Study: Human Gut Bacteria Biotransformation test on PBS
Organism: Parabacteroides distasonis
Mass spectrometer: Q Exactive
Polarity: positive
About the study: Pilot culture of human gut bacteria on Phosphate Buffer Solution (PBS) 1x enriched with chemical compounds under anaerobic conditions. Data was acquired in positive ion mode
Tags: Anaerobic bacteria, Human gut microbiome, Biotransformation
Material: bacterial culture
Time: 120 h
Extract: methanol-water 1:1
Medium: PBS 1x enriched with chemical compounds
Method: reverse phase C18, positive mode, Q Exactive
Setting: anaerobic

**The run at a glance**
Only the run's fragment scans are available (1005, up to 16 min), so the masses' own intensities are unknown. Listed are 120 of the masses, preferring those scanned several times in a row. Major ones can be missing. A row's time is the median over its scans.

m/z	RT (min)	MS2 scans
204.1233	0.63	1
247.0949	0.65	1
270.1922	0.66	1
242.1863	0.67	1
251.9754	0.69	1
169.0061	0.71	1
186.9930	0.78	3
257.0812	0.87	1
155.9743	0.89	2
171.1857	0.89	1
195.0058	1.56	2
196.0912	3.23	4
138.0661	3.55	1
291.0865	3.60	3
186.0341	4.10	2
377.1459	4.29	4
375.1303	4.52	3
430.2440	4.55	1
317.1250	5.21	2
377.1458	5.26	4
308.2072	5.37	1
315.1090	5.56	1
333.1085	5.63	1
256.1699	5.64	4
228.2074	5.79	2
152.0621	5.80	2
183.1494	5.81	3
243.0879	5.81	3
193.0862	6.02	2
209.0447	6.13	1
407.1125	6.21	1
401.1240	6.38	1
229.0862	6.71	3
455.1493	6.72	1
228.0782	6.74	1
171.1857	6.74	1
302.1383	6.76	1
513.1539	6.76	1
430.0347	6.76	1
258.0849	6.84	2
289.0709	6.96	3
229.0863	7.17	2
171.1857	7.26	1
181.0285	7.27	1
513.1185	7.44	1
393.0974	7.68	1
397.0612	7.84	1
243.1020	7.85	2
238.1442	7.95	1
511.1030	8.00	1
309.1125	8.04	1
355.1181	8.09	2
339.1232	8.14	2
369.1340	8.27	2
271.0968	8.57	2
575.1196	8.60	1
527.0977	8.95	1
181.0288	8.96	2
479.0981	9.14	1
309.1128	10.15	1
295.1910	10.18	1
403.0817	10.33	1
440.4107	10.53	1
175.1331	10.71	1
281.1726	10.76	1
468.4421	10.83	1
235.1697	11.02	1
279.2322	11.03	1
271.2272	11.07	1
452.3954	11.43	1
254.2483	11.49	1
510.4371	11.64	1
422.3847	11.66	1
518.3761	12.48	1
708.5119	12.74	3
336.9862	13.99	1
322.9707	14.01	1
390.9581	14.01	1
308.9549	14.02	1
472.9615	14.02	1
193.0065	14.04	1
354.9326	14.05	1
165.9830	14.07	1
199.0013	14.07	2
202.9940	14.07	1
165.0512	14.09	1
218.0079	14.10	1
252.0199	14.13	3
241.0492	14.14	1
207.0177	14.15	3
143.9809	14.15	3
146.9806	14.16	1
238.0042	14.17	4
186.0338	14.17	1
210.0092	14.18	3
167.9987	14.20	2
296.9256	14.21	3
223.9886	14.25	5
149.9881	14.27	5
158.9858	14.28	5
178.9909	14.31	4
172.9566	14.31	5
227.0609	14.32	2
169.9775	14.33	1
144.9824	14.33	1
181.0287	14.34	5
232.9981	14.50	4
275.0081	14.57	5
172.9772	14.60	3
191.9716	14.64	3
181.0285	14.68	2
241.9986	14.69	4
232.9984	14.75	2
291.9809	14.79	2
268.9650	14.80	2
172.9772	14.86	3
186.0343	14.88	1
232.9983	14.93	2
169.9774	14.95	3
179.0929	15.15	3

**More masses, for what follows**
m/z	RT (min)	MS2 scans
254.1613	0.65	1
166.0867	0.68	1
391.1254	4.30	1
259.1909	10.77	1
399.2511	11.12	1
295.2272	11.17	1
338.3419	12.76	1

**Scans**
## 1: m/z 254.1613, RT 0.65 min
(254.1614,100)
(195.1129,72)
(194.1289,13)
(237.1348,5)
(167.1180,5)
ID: [M+H]+ of C11H19N5O2; a weak lead is Verpacamide A, NC(N)=NCCCC1NC(=O)C2CCCN2C1=O or something close to it.
Annotated peaks: 167.1180 C9H15N2O+ (C2H5N3O lost); 194.1289 C10H16N3O+ (CH4N2O lost); 195.1129 C10H15N2O2+ (CH5N3 lost); 237.1348 C11H17N4O2+ (NH3 lost); 254.1614 C11H20N5O2+ (precursor)

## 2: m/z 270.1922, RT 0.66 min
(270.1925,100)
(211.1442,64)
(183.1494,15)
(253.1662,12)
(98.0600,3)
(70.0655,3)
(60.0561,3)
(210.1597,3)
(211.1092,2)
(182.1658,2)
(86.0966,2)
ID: [M+H]+ of C12H23N5O2; a weak lead is cyclo(L-Leu-Arg), CC(C)CC1NC(=O)C(CCCNC(=N)N)NC1=O or something close to it.
Structure candidates for C12H23N5O2 [M+H]+, most likely first: 19% cyclo(L-Leu-Arg), CC(C)CC1NC(=O)C(CCCNC(=N)N)NC1=O; 8% CCC(C)C1NC(=O)C(CCCNC(=N)N)NC1=O (in silico); 73% something else
Annotated peaks: 70.0655 C4H8N+; 98.0600 C5H8NO+ (C7H16N4O lost); 183.1494 C10H19N2O+ (C2H5N3O lost); 211.1442 C11H19N2O2+ (CH5N3 lost); 253.1662 C12H21N4O2+ (NH3 lost); 270.1925 C12H24N5O2+ (precursor)

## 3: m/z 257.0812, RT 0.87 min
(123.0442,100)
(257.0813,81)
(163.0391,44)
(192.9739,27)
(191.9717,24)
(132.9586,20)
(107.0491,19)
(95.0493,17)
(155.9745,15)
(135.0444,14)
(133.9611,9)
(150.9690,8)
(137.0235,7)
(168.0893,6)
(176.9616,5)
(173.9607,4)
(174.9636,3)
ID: Dihydrodaidzein, O=C1c2ccc(O)cc2OCC1c1ccc(O)cc1 or a close isomer (C15H12O4, [M+H]+).
Structure candidates for C15H12O4 [M+H]+, most likely first: 39% Dihydrodaidzein, O=C1c2ccc(O)cc2OCC1c1ccc(O)cc1; 5% 5-hydroxy-3-(4-hydroxyphenyl)-2,3-dihydrochromen-4-one, O=C1c2c(O)cccc2OCC1c1ccc(O)cc1; 56% something else
Annotated peaks: 95.0493 C6H7O+ (C9H6O3 lost); 107.0491 C7H7O+ (C8H6O3 lost); 123.0442 C7H7O2+ (C8H6O2 lost); 135.0444 C8H7O2+ (C7H6O2 lost); 137.0235 C7H5O3+ (C8H8O lost); 163.0391 C9H7O3+ (C6H6O lost); 257.0813 C15H13O4+ (precursor)

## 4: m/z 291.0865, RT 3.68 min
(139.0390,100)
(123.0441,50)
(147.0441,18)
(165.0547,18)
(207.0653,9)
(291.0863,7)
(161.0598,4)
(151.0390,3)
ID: Neutral formula C15H14O6 ([M+H]+); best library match epicatechin, SMILES Oc1cc(O)c2c(c1)OC(c1ccc(O)c(O)c1)C(O)C2. Ambiguous: 3`,4,4`,5,7-Pentahydroxyflavan (Oc1cc(O)c2c(c1)OC(c1ccc(O)c(O)c1)CC2O) fits too.
Annotated peaks: 123.0441 C7H7O2+ (C8H8O4 lost); 139.0390 C7H7O3+ (C8H8O3 lost); 147.0441 C9H7O2+ (C6H8O4 lost); 151.0390 C8H7O3+ (C7H8O3 lost); 161.0598 C10H9O2+ (C5H6O4 lost); 165.0547 C9H9O3+ (C6H6O3 lost); 207.0653 C11H11O4+ (C4H4O2 lost); 291.0863 C15H15O6+ (precursor)

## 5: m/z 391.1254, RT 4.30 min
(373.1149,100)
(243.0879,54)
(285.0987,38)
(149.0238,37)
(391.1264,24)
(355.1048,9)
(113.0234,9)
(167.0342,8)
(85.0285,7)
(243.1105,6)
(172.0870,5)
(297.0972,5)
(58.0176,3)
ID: [M+H]+ of C17H18N4O7; best candidate, uncertain: Cc1cc2nc3c(=O)[nH]c(=O)nc-3n(CC(O)C(O)C(O)C(=O)O)c2cc1C. Class: Pteridines and derivatives.
Structure candidates for C17H18N4O7 [M+H]+, most likely first: 60% Cc1cc2nc3c(=O)[nH]c(=O)nc-3n(CC(O)C(O)C(O)C(=O)O)c2cc1C; 40% something else
Annotated peaks: 85.0285 C4H5O2+; 113.0234 C5H5O3+; 149.0238 C8H5O3+; 167.0342 C8H7O4+; 172.0870 C10H10N3+; 243.0879 C12H11N4O2+ (C5H8O5 lost); 285.0987 C14H13N4O3+ (C3H6O4 lost); 297.0972 C14H17O7+ (C3H2N4 lost); 355.1048 C17H15N4O5+ (2 H2O lost); 373.1149 C17H17N4O6+ (H2O lost); 391.1264 C17H19N4O7+ (precursor)

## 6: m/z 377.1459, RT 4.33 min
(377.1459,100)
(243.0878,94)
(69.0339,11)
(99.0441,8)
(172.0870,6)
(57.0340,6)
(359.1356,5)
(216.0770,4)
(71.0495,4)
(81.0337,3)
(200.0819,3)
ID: Putatively Riboflavin (C17H20N4O6, [M+H]+): Cc1cc2nc3c(=O)[nH]c(=O)nc-3n(CC(O)C(O)C(O)CO)c2cc1C.
Annotated peaks: 57.0340 C3H5O+; 69.0339 C4H5O+; 71.0495 C4H7O+; 81.0337 C5H5O+; 99.0441 C5H7O2+; 172.0870 C10H10N3+; 200.0819 C11H10N3O+ (C6H11NO5 lost); 216.0770 C11H10N3O2+ (C6H11NO4 lost); 243.0878 C12H11N4O2+ (*n1c2nc(=O)[nH]c(=O)c-2nc2cc(C)c(C)cc21); 359.1356 C17H19N4O5+ (H2O lost); 377.1459 C17H21N4O6+ (precursor)

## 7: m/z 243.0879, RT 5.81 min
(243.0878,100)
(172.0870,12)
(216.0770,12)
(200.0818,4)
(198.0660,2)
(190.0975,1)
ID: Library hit: lumichrome; C12H10N4O2; [M+H]+; Cc1cc2nc3nc(O)nc(O)c3nc2cc1C.
Annotated peaks: 172.0870 C10H10N3+ (C2HNO2 lost); 198.0660 C11H8N3O+ (CH3NO lost); 200.0818 C11H10N3O+ (HNCO lost); 216.0770 C11H10N3O2+ (HCN lost); 243.0878 C12H11N4O2+ (precursor)

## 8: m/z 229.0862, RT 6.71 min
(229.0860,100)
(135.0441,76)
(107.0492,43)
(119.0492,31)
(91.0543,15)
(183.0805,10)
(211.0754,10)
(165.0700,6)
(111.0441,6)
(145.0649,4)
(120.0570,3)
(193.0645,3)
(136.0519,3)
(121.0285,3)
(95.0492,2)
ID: [M+H]+ of C14H12O3, probably O=C1C=C(C=Cc2ccc(O)cc2)C=C(O)C1. Class: Stilbenes.
Structure candidates for C14H12O3 [M+H]+, most likely first: 75% O=C1C=C(C=Cc2ccc(O)cc2)C=C(O)C1; 25% something else
Annotated peaks: 91.0543 C7H7+ benzyl/tropylium; 107.0492 C7H7O+ (C7H6O2 lost); 111.0441 C6H7O2+ (*C1=CC(=O)CC(O)=C1); 119.0492 C8H7O+ (*C=Cc1ccc(O)cc1); 135.0441 C8H7O2+ (*C=CC1=CC(=O)CC(O)=C1); 145.0649 C10H9O+ (C4H4O2 lost); 165.0700 C13H9+ (CH2O2 + H2O lost); 183.0805 C13H11O+ (CH2O2 lost); 211.0754 C14H11O2+ (H2O lost); 229.0860 C14H13O3+ (precursor)

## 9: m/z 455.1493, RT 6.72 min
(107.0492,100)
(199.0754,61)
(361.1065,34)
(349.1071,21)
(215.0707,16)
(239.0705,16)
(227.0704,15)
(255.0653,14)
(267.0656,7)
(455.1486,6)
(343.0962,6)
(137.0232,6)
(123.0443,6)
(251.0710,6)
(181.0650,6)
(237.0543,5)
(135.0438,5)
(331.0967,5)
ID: Neutral formula C28H22O6 ([M+H]+); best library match epsilon-viniferin, SMILES Oc1ccc(C=Cc2cc(O)cc3c2C(c2cc(O)cc(O)c2)C(c2ccc(O)cc2)O3)cc1.
Annotated peaks: 107.0492 C7H7O+; 123.0443 C7H7O2+; 137.0232 C7H5O3+; 199.0754 C13H11O2+; 215.0707 C13H11O3+; 227.0704 C14H11O3+; 239.0705 C15H11O3+; 251.0710 C16H11O3+; 255.0653 C15H11O4+; 267.0656 C16H11O4+ (C12H12O2 lost); 343.0962 C22H15O4+ (C6H8O2 lost); 349.1071 C21H17O5+ (C7H6O lost); 361.1065 C22H17O5+ (C6H6O lost); 455.1486 C28H23O6+ (precursor)

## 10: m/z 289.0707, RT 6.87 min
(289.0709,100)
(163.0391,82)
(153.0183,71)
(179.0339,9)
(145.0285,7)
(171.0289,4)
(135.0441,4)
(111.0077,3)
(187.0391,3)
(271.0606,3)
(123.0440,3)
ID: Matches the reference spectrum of Eriodictyol. Formula C15H12O6, ion [M+H]+, structure O=C1CC(c2ccc(O)c(O)c2)Oc2cc(O)cc(O)c21. Alternative with the same formula: O=C1c2cc(O)cc(O)c2OCC1c1ccc(O)c(O)c1.
Annotated peaks: 111.0077 C5H3O3+ (C10H10O3 lost); 123.0440 C7H7O2+ (C8H6O4 lost); 135.0441 C8H7O2+ (C7H6O4 lost); 145.0285 C9H5O2+ (C6H8O4 lost); 153.0183 C7H5O4+ (C8H8O2 lost); 163.0391 C9H7O3+ (C6H6O3 lost); 171.0289 C7H7O5+ (C8H6O lost); 179.0339 C9H7O4+ (C6H6O2 lost); 187.0391 C11H7O3+ (C4H6O3 lost); 271.0606 C15H11O5+ (H2O lost); 289.0709 C15H13O6+ (precursor)

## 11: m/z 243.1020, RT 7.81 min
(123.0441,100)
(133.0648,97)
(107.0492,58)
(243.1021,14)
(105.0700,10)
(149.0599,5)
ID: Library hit: Equol; C15H14O3; [M+H]+; Oc1ccc(C2COc3cc(O)ccc3C2)cc1. Stereochemistry is not determined. Compound class: Phenylpropanoids and polyketides / Isoflavonoids.
Annotated peaks: 105.0700 C8H9+ (C7H6O3 lost); 107.0492 C7H7O+ hydroxybenzyl; 123.0441 C7H7O2+ (C8H8O lost); 133.0648 C9H9O+ (C6H6O2 lost); 149.0599 C9H9O2+ (*C1COc2cc(O)ccc2C1); 243.1021 C15H15O3+ (precursor)

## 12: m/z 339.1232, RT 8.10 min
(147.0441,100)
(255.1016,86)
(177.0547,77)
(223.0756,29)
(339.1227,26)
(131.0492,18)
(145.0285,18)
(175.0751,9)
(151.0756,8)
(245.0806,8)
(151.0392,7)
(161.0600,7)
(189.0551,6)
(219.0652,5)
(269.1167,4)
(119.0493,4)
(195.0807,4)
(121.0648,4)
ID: Level 2: Demethoxycurcumin | C20H18O5 | [M+H]+ | COc1cc(C=CC(=O)CC(=O)C=Cc2ccc(O)cc2)ccc1O. Compound class: Phenylpropanoids and polyketides / Diarylheptanoids.
Annotated peaks: 119.0493 C8H7O+ (*C=Cc1ccc(O)cc1); 121.0648 C8H9O+ (*C=Cc1ccc(O)cc1); 131.0492 C9H7O+; 145.0285 C9H5O2+ (C11H14O3 lost); 147.0441 C9H7O2+ coumaroyl acylium; 151.0392 C8H7O3+ (C12H12O2 lost); 151.0756 C9H11O2+ (C11H8O3 lost); 161.0600 C10H9O2+ (*CC(=O)C=Cc1ccc(O)cc1); 175.0751 C11H11O2+ (C9H8O3 lost); 177.0547 C10H9O3+ feruloyl acylium; 189.0551 C11H9O3+ (C9H10O2 lost); 195.0807 C14H11O+ (C6H8O4 lost); 219.0652 C12H11O4+ (*C(=O)CC(=O)C=Cc1ccc(O)c(OC)c1); 223.0756 C15H11O2+ (C5H8O3 lost); 255.1016 C16H15O3+ (C4H4O2 lost); 269.1167 C17H17O3+ (C3H2O2 lost); 339.1227 C20H19O5+ (precursor)

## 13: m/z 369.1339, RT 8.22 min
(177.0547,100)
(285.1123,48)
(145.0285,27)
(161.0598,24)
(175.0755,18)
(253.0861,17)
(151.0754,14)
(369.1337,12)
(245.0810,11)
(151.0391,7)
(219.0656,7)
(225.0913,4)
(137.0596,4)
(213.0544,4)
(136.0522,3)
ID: [M+H]+ of curcumin (C21H20O6); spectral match. COc1cc(C=CC(=O)CC(=O)C=Cc2ccc(O)c(OC)c2)ccc1O The isomer COc1ccc(C=CC(=O)CC(=O)C=Cc2cccc(O)c2OC)cc1O fits about as well.
Annotated peaks: 137.0596 C8H9O2+; 145.0285 C9H5O2+; 151.0391 C8H7O3+; 151.0754 C9H11O2+; 161.0598 C10H9O2+; 175.0755 C11H11O2+ (C10H10O4 lost); 177.0547 C10H9O3+ (C11H12O3 lost); 213.0544 C13H9O3+ (C8H12O3 lost); 219.0656 C12H11O4+ (C9H10O2 lost); 225.0913 C15H13O2+ (C6H8O4 lost); 245.0810 C14H13O4+ (C7H8O2 lost); 253.0861 C16H13O3+ (C5H8O3 lost); 285.1123 C17H17O4+ (C4H4O2 lost); 369.1337 C21H21O6+ (precursor)

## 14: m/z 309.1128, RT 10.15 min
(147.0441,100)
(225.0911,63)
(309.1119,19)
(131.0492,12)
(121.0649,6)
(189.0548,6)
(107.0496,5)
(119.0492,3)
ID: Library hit: Bisdemethoxycurcumin; C19H16O4; [M+H]+; O=C(C=Cc1ccc(O)cc1)CC(=O)C=Cc1ccc(O)cc1. Alternative with the same formula: 5-hydroxy-1,7-bis(4-hydroxyphenyl)hepta-1,4,6-trien-3-one (O=C(C=Cc1ccc(O)cc1)C=C(O)C=Cc1ccc(O)cc1). Compound class: Diarylheptanoids.
Annotated peaks: 107.0496 C7H7O+; 119.0492 C8H7O+ (C11H10O3 lost); 121.0649 C8H9O+ (C11H8O3 lost); 131.0492 C9H7O+ (C10H10O3 lost); 147.0441 C9H7O2+ (C10H10O2 lost); 189.0548 C11H9O3+ (C8H8O lost); 225.0911 C15H13O2+ (C4H4O2 lost); 309.1119 C19H17O4+ (precursor)

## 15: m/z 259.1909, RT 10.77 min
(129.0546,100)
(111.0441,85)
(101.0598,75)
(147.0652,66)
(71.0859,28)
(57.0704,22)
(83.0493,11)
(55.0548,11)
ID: [M+H]+ of C14H26O4; probably Mono(2-ethylhexyl) adipate, CCCCC(CC)COC(=O)CCCCC(=O)O or a near isomer.
Structure candidates for C14H26O4 [M+H]+, most likely first: 40% Mono(2-ethylhexyl) adipate, CCCCC(CC)COC(=O)CCCCC(=O)O; 4% Diisobutyl adipate, CC(C)COC(=O)CCCCC(=O)OCC(C)C; 56% something else
Annotated peaks: 55.0548 C4H7+; 57.0704 C4H9+; 71.0859 C5H11+ (C9H16O4 lost); 83.0493 C5H7O+ (C9H20O3 lost); 101.0598 C5H9O2+ (C9H18O2 lost); 111.0441 C6H7O2+; 129.0546 C6H9O3+ (C8H18O lost); 147.0652 C6H11O4+ (C8H16 lost)

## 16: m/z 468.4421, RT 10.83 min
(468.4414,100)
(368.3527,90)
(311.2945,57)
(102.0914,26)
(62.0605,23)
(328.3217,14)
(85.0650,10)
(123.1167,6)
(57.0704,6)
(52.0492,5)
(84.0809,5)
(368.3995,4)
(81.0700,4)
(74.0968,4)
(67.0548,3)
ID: [M+H]+ of C29H57NO3; probably CCCCCCCCCCCCCCCCCC(=O)OCCN1C(C)(C)CC(O)CC1(C)C or a near isomer. Class: Fatty Acyls.
Annotated peaks: 57.0704 C4H9+; 62.0605 C2H8NO+; 81.0700 C6H9+; 84.0809 C5H10N+; 85.0650 C5H9O+; 102.0914 C5H12NO+; 123.1167 C9H15+; 311.2945 C20H39O2+ (C9H19NO lost); 328.3217 C20H42NO2+ (C9H16O lost); 368.3527 C23H46NO2+ (C6H12O lost); 468.4414 C29H58NO3+ (precursor)

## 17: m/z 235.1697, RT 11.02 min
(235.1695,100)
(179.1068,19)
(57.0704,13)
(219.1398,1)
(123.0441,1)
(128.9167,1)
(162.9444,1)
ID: [M+H]+ of C15H22O2, probably 3,5-Ditert-butyl-4-hydroxybenzaldehyde, CC(C)(C)c1cc(C=O)cc(C(C)(C)C)c1O.
Structure candidates for C15H22O2 [M+H]+, most likely first: 88% 3,5-Ditert-butyl-4-hydroxybenzaldehyde, CC(C)(C)c1cc(C=O)cc(C(C)(C)C)c1O; 6% 3,5-Di-tert-butylsalicylaldehyde, CC(C)(C)c1cc(C=O)c(O)c(C(C)(C)C)c1; 6% something else
Annotated peaks: 57.0704 C4H9+ (*C(C)(C)C); 123.0441 C7H7O2+ (C8H16 lost); 179.1068 C11H15O2+ (*c1cc(C=O)cc(C(C)(C)C)c1O); 235.1695 C15H23O2+ (precursor)

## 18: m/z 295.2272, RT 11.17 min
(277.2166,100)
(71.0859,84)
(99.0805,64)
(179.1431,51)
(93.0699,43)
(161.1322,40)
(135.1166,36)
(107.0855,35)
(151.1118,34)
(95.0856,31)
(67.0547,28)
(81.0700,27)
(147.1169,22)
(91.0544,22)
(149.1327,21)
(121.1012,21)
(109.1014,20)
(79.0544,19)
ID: A weak lead: FA 18:3;O, C18H30O3, [M+H]+.
Annotated peaks: 67.0547 C5H7+; 71.0859 C5H11+; 79.0544 C6H7+; 81.0700 C6H9+; 91.0544 C7H7+; 93.0699 C7H9+; 95.0856 C7H11+; 99.0805 C6H11O+ (C12H20O2 lost); 107.0855 C8H11+ (C10H20O3 lost); 109.1014 C8H13+ (C10H18O3 lost); 121.1012 C9H13+ (C9H18O3 lost); 135.1166 C10H15+ (C8H16O3 lost); 147.1169 C11H15+ (C7H16O3 lost); 149.1327 C11H17+ (C7H14O3 lost); 151.1118 C10H15O+ (C8H16O2 lost); 161.1322 C12H17+ (C6H14O3 lost); 179.1431 C12H19O+ (C6H12O2 lost); 277.2166 C18H29O2+ (H2O lost)

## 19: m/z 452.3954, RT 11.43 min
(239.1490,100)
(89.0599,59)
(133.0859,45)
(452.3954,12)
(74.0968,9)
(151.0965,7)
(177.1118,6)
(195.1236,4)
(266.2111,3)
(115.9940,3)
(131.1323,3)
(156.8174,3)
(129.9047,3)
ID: [M+NH4]+ of C24H50O6; probably CCCCCCCCCCCCCCOCCOCCOCCOCCOCCO or a near isomer. Class: Organooxygen compounds.
Annotated peaks: 151.0965 C6H15O4+; 195.1236 C8H19O5+; 239.1490 C10H23O6+; 452.3954 C24H54NO6+ (precursor)

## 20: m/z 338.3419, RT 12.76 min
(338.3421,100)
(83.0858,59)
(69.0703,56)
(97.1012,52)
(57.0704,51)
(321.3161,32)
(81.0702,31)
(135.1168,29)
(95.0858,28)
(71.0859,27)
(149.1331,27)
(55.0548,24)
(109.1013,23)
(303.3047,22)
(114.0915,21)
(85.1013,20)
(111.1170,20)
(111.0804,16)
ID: FA 22:1 amide, C22H43NO, [M+H]+ (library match).
Annotated peaks: 55.0548 C4H7+; 57.0704 C4H9+; 69.0703 C5H9+; 71.0859 C5H11+; 81.0702 C6H9+; 83.0858 C6H11+; 85.1013 C6H13+; 95.0858 C7H11+; 97.1012 C7H13+; 109.1013 C8H13+; 111.0804 C7H11O+; 111.1170 C8H15+; 114.0915 C6H12NO+; 135.1168 C10H15+; 149.1331 C11H17+; 303.3047 C22H39+ (H2O + NH3 lost); 321.3161 C22H41O+ (NH3 lost); 338.3421 C22H44NO+ (precursor)

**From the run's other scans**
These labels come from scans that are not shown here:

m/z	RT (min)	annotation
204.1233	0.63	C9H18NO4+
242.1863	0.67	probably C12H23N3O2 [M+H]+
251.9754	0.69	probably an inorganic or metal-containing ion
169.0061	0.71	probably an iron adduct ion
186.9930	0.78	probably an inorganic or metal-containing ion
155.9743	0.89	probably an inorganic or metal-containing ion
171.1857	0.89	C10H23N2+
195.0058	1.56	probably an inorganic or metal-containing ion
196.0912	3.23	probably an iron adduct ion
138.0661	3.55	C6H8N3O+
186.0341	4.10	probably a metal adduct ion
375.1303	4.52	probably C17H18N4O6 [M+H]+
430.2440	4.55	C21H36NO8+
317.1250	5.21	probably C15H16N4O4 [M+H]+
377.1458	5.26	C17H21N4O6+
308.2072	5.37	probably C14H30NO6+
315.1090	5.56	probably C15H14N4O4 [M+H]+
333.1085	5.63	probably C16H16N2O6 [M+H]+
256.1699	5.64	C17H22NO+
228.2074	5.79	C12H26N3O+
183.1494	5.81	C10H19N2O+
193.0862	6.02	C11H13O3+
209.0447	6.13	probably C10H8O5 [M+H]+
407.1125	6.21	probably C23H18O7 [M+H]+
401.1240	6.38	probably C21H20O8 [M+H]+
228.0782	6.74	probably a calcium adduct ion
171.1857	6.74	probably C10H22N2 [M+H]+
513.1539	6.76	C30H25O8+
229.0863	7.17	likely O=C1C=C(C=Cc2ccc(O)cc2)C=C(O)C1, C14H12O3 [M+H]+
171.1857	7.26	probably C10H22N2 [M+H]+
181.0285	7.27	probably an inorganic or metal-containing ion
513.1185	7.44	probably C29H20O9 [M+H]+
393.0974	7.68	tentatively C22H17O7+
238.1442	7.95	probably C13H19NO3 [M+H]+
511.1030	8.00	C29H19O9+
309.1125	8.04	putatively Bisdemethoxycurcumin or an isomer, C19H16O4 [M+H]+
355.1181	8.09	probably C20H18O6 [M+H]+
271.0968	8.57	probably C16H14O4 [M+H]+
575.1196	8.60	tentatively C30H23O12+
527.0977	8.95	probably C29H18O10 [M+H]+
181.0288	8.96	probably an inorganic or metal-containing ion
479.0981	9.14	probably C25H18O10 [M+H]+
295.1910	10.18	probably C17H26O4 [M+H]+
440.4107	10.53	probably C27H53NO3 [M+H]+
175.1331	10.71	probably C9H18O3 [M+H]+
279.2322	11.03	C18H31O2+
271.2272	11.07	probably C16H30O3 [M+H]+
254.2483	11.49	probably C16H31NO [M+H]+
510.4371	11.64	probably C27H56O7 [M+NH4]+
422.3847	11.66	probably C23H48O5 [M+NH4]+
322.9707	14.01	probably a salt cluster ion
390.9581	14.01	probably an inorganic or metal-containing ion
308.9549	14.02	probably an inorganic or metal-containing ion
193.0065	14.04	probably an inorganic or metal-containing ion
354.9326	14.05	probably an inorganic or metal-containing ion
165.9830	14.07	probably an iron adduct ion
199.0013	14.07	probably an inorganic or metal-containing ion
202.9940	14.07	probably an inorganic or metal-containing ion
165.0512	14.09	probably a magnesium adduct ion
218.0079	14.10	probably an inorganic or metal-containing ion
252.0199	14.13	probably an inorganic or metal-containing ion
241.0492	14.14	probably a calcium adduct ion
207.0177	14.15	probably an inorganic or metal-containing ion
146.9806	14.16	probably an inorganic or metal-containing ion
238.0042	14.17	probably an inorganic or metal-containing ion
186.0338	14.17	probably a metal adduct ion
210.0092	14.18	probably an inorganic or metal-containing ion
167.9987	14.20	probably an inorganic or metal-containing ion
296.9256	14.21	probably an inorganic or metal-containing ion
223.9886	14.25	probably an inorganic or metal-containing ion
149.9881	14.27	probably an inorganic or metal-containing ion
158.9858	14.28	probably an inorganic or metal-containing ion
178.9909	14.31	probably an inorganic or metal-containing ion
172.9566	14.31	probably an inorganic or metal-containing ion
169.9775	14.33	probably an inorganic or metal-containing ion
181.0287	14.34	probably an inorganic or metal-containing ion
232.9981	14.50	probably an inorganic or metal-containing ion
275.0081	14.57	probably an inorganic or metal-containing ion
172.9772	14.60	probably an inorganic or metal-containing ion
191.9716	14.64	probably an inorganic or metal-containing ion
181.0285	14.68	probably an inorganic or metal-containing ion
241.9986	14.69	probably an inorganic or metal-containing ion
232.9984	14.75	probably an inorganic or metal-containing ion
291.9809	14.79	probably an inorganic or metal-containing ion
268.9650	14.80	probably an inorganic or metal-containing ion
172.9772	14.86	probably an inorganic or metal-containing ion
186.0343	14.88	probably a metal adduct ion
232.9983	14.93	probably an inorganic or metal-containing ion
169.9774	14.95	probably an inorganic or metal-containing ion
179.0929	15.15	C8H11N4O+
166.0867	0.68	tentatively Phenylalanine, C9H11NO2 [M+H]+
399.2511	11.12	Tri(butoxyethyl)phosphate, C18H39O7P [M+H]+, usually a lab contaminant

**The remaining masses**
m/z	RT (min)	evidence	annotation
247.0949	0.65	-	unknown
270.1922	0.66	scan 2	tentatively cyclo(L-Leu-Arg) or an isomer, C12H23N5O2 [M+H]+
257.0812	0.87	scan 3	Dihydrodaidzein or an isomer, C15H12O4 [M+H]+
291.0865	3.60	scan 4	putatively epicatechin or an isomer, C15H14O6 [M+H]+
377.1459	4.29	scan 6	putatively Riboflavin, C17H20N4O6 [M+H]+
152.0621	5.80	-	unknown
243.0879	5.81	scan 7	putatively lumichrome, C12H10N4O2 [M+H]+
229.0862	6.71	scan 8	likely O=C1C=C(C=Cc2ccc(O)cc2)C=C(O)C1, C14H12O3 [M+H]+
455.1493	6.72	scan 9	putatively epsilon-viniferin, C28H22O6 [M+H]+
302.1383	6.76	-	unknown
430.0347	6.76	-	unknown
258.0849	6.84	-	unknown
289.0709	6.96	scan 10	putatively Eriodictyol or an isomer, C15H12O6 [M+H]+
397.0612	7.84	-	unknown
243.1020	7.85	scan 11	putatively Equol, C15H14O3 [M+H]+
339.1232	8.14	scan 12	putatively Demethoxycurcumin, C20H18O5 [M+H]+
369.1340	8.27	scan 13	putatively curcumin or an isomer, C21H20O6 [M+H]+
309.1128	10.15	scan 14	putatively Bisdemethoxycurcumin or an isomer, C19H16O4 [M+H]+
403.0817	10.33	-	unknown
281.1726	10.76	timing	probably [M+Na]+ of the molecule that gives 259.1909 (likely Mono(2-ethylhexyl) adipate or an isomer), usually a lab contaminant
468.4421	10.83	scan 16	likely CCCCCCCCCCCCCCCCCC(=O)OCCN1C(C)(C)CC(O)CC1(C)C or an isomer, C29H57NO3 [M+H]+, usually a lab contaminant
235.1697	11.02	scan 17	likely 3,5-Ditert-butyl-4-hydroxybenzaldehyde, C15H22O2 [M+H]+, usually a lab contaminant
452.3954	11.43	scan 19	likely CCCCCCCCCCCCCCOCCOCCOCCOCCOCCO or an isomer, C24H50O6 [M+NH4]+, usually a lab contaminant
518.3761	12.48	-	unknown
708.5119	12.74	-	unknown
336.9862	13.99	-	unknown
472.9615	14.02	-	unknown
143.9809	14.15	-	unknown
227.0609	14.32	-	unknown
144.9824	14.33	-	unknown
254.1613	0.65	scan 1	tentatively Verpacamide A or an isomer, C11H19N5O2 [M+H]+
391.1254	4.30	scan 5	tentatively Cc1cc2nc3c(=O)[nH]c(=O)nc-3n(CC(O)C(O)C(O)C(=O)O)c2cc1C, C17H18N4O7 [M+H]+
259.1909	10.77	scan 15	likely Mono(2-ethylhexyl) adipate or an isomer, C14H26O4 [M+H]+, usually a lab contaminant
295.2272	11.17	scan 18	tentatively FA 18:3;O, C18H30O3 [M+H]+
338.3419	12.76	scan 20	putatively FA 22:1 amide, C22H43NO [M+H]+, usually a lab contaminant

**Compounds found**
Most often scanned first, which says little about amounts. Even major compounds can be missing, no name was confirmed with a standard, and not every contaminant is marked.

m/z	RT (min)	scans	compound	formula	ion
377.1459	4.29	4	putatively Riboflavin	C17H20N4O6	[M+H]+
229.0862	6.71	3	likely O=C1C=C(C=Cc2ccc(O)cc2)C=C(O)C1	C14H12O3	[M+H]+
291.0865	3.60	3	putatively epicatechin or an isomer	C15H14O6	[M+H]+
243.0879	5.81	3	putatively lumichrome	C12H10N4O2	[M+H]+
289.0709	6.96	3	putatively Eriodictyol or an isomer	C15H12O6	[M+H]+
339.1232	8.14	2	putatively Demethoxycurcumin	C20H18O5	[M+H]+
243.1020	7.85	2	putatively Equol	C15H14O3	[M+H]+
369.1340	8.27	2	putatively curcumin or an isomer	C21H20O6	[M+H]+
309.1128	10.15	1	putatively Bisdemethoxycurcumin or an isomer	C19H16O4	[M+H]+
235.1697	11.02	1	likely 3,5-Ditert-butyl-4-hydroxybenzaldehyde, usually a lab contaminant	C15H22O2	[M+H]+
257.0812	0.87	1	Dihydrodaidzein or an isomer	C15H12O4	[M+H]+
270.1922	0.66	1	tentatively cyclo(L-Leu-Arg) or an isomer	C12H23N5O2	[M+H]+
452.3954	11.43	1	likely CCCCCCCCCCCCCCOCCOCCOCCOCCOCCO or an isomer, usually a lab contaminant	C24H50O6	[M+NH4]+
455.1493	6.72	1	putatively epsilon-viniferin	C28H22O6	[M+H]+
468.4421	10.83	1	likely CCCCCCCCCCCCCCCCCC(=O)OCCN1C(C)(C)CC(O)CC1(C)C or an isomer, usually a lab contaminant	C29H57NO3	[M+H]+
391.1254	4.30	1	tentatively Cc1cc2nc3c(=O)[nH]c(=O)nc-3n(CC(O)C(O)C(O)C(=O)O)c2cc1C	C17H18N4O7	[M+H]+
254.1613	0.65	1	tentatively Verpacamide A or an isomer	C11H19N5O2	[M+H]+
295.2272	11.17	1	tentatively FA 18:3;O	C18H30O3	[M+H]+
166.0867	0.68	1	tentatively Phenylalanine	C9H11NO2	[M+H]+
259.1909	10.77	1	likely Mono(2-ethylhexyl) adipate or an isomer, usually a lab contaminant	C14H26O4	[M+H]+
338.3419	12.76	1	putatively FA 22:1 amide, usually a lab contaminant	C22H43NO	[M+H]+
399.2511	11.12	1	Tri(butoxyethyl)phosphate, usually a lab contaminant	C18H39O7P	[M+H]+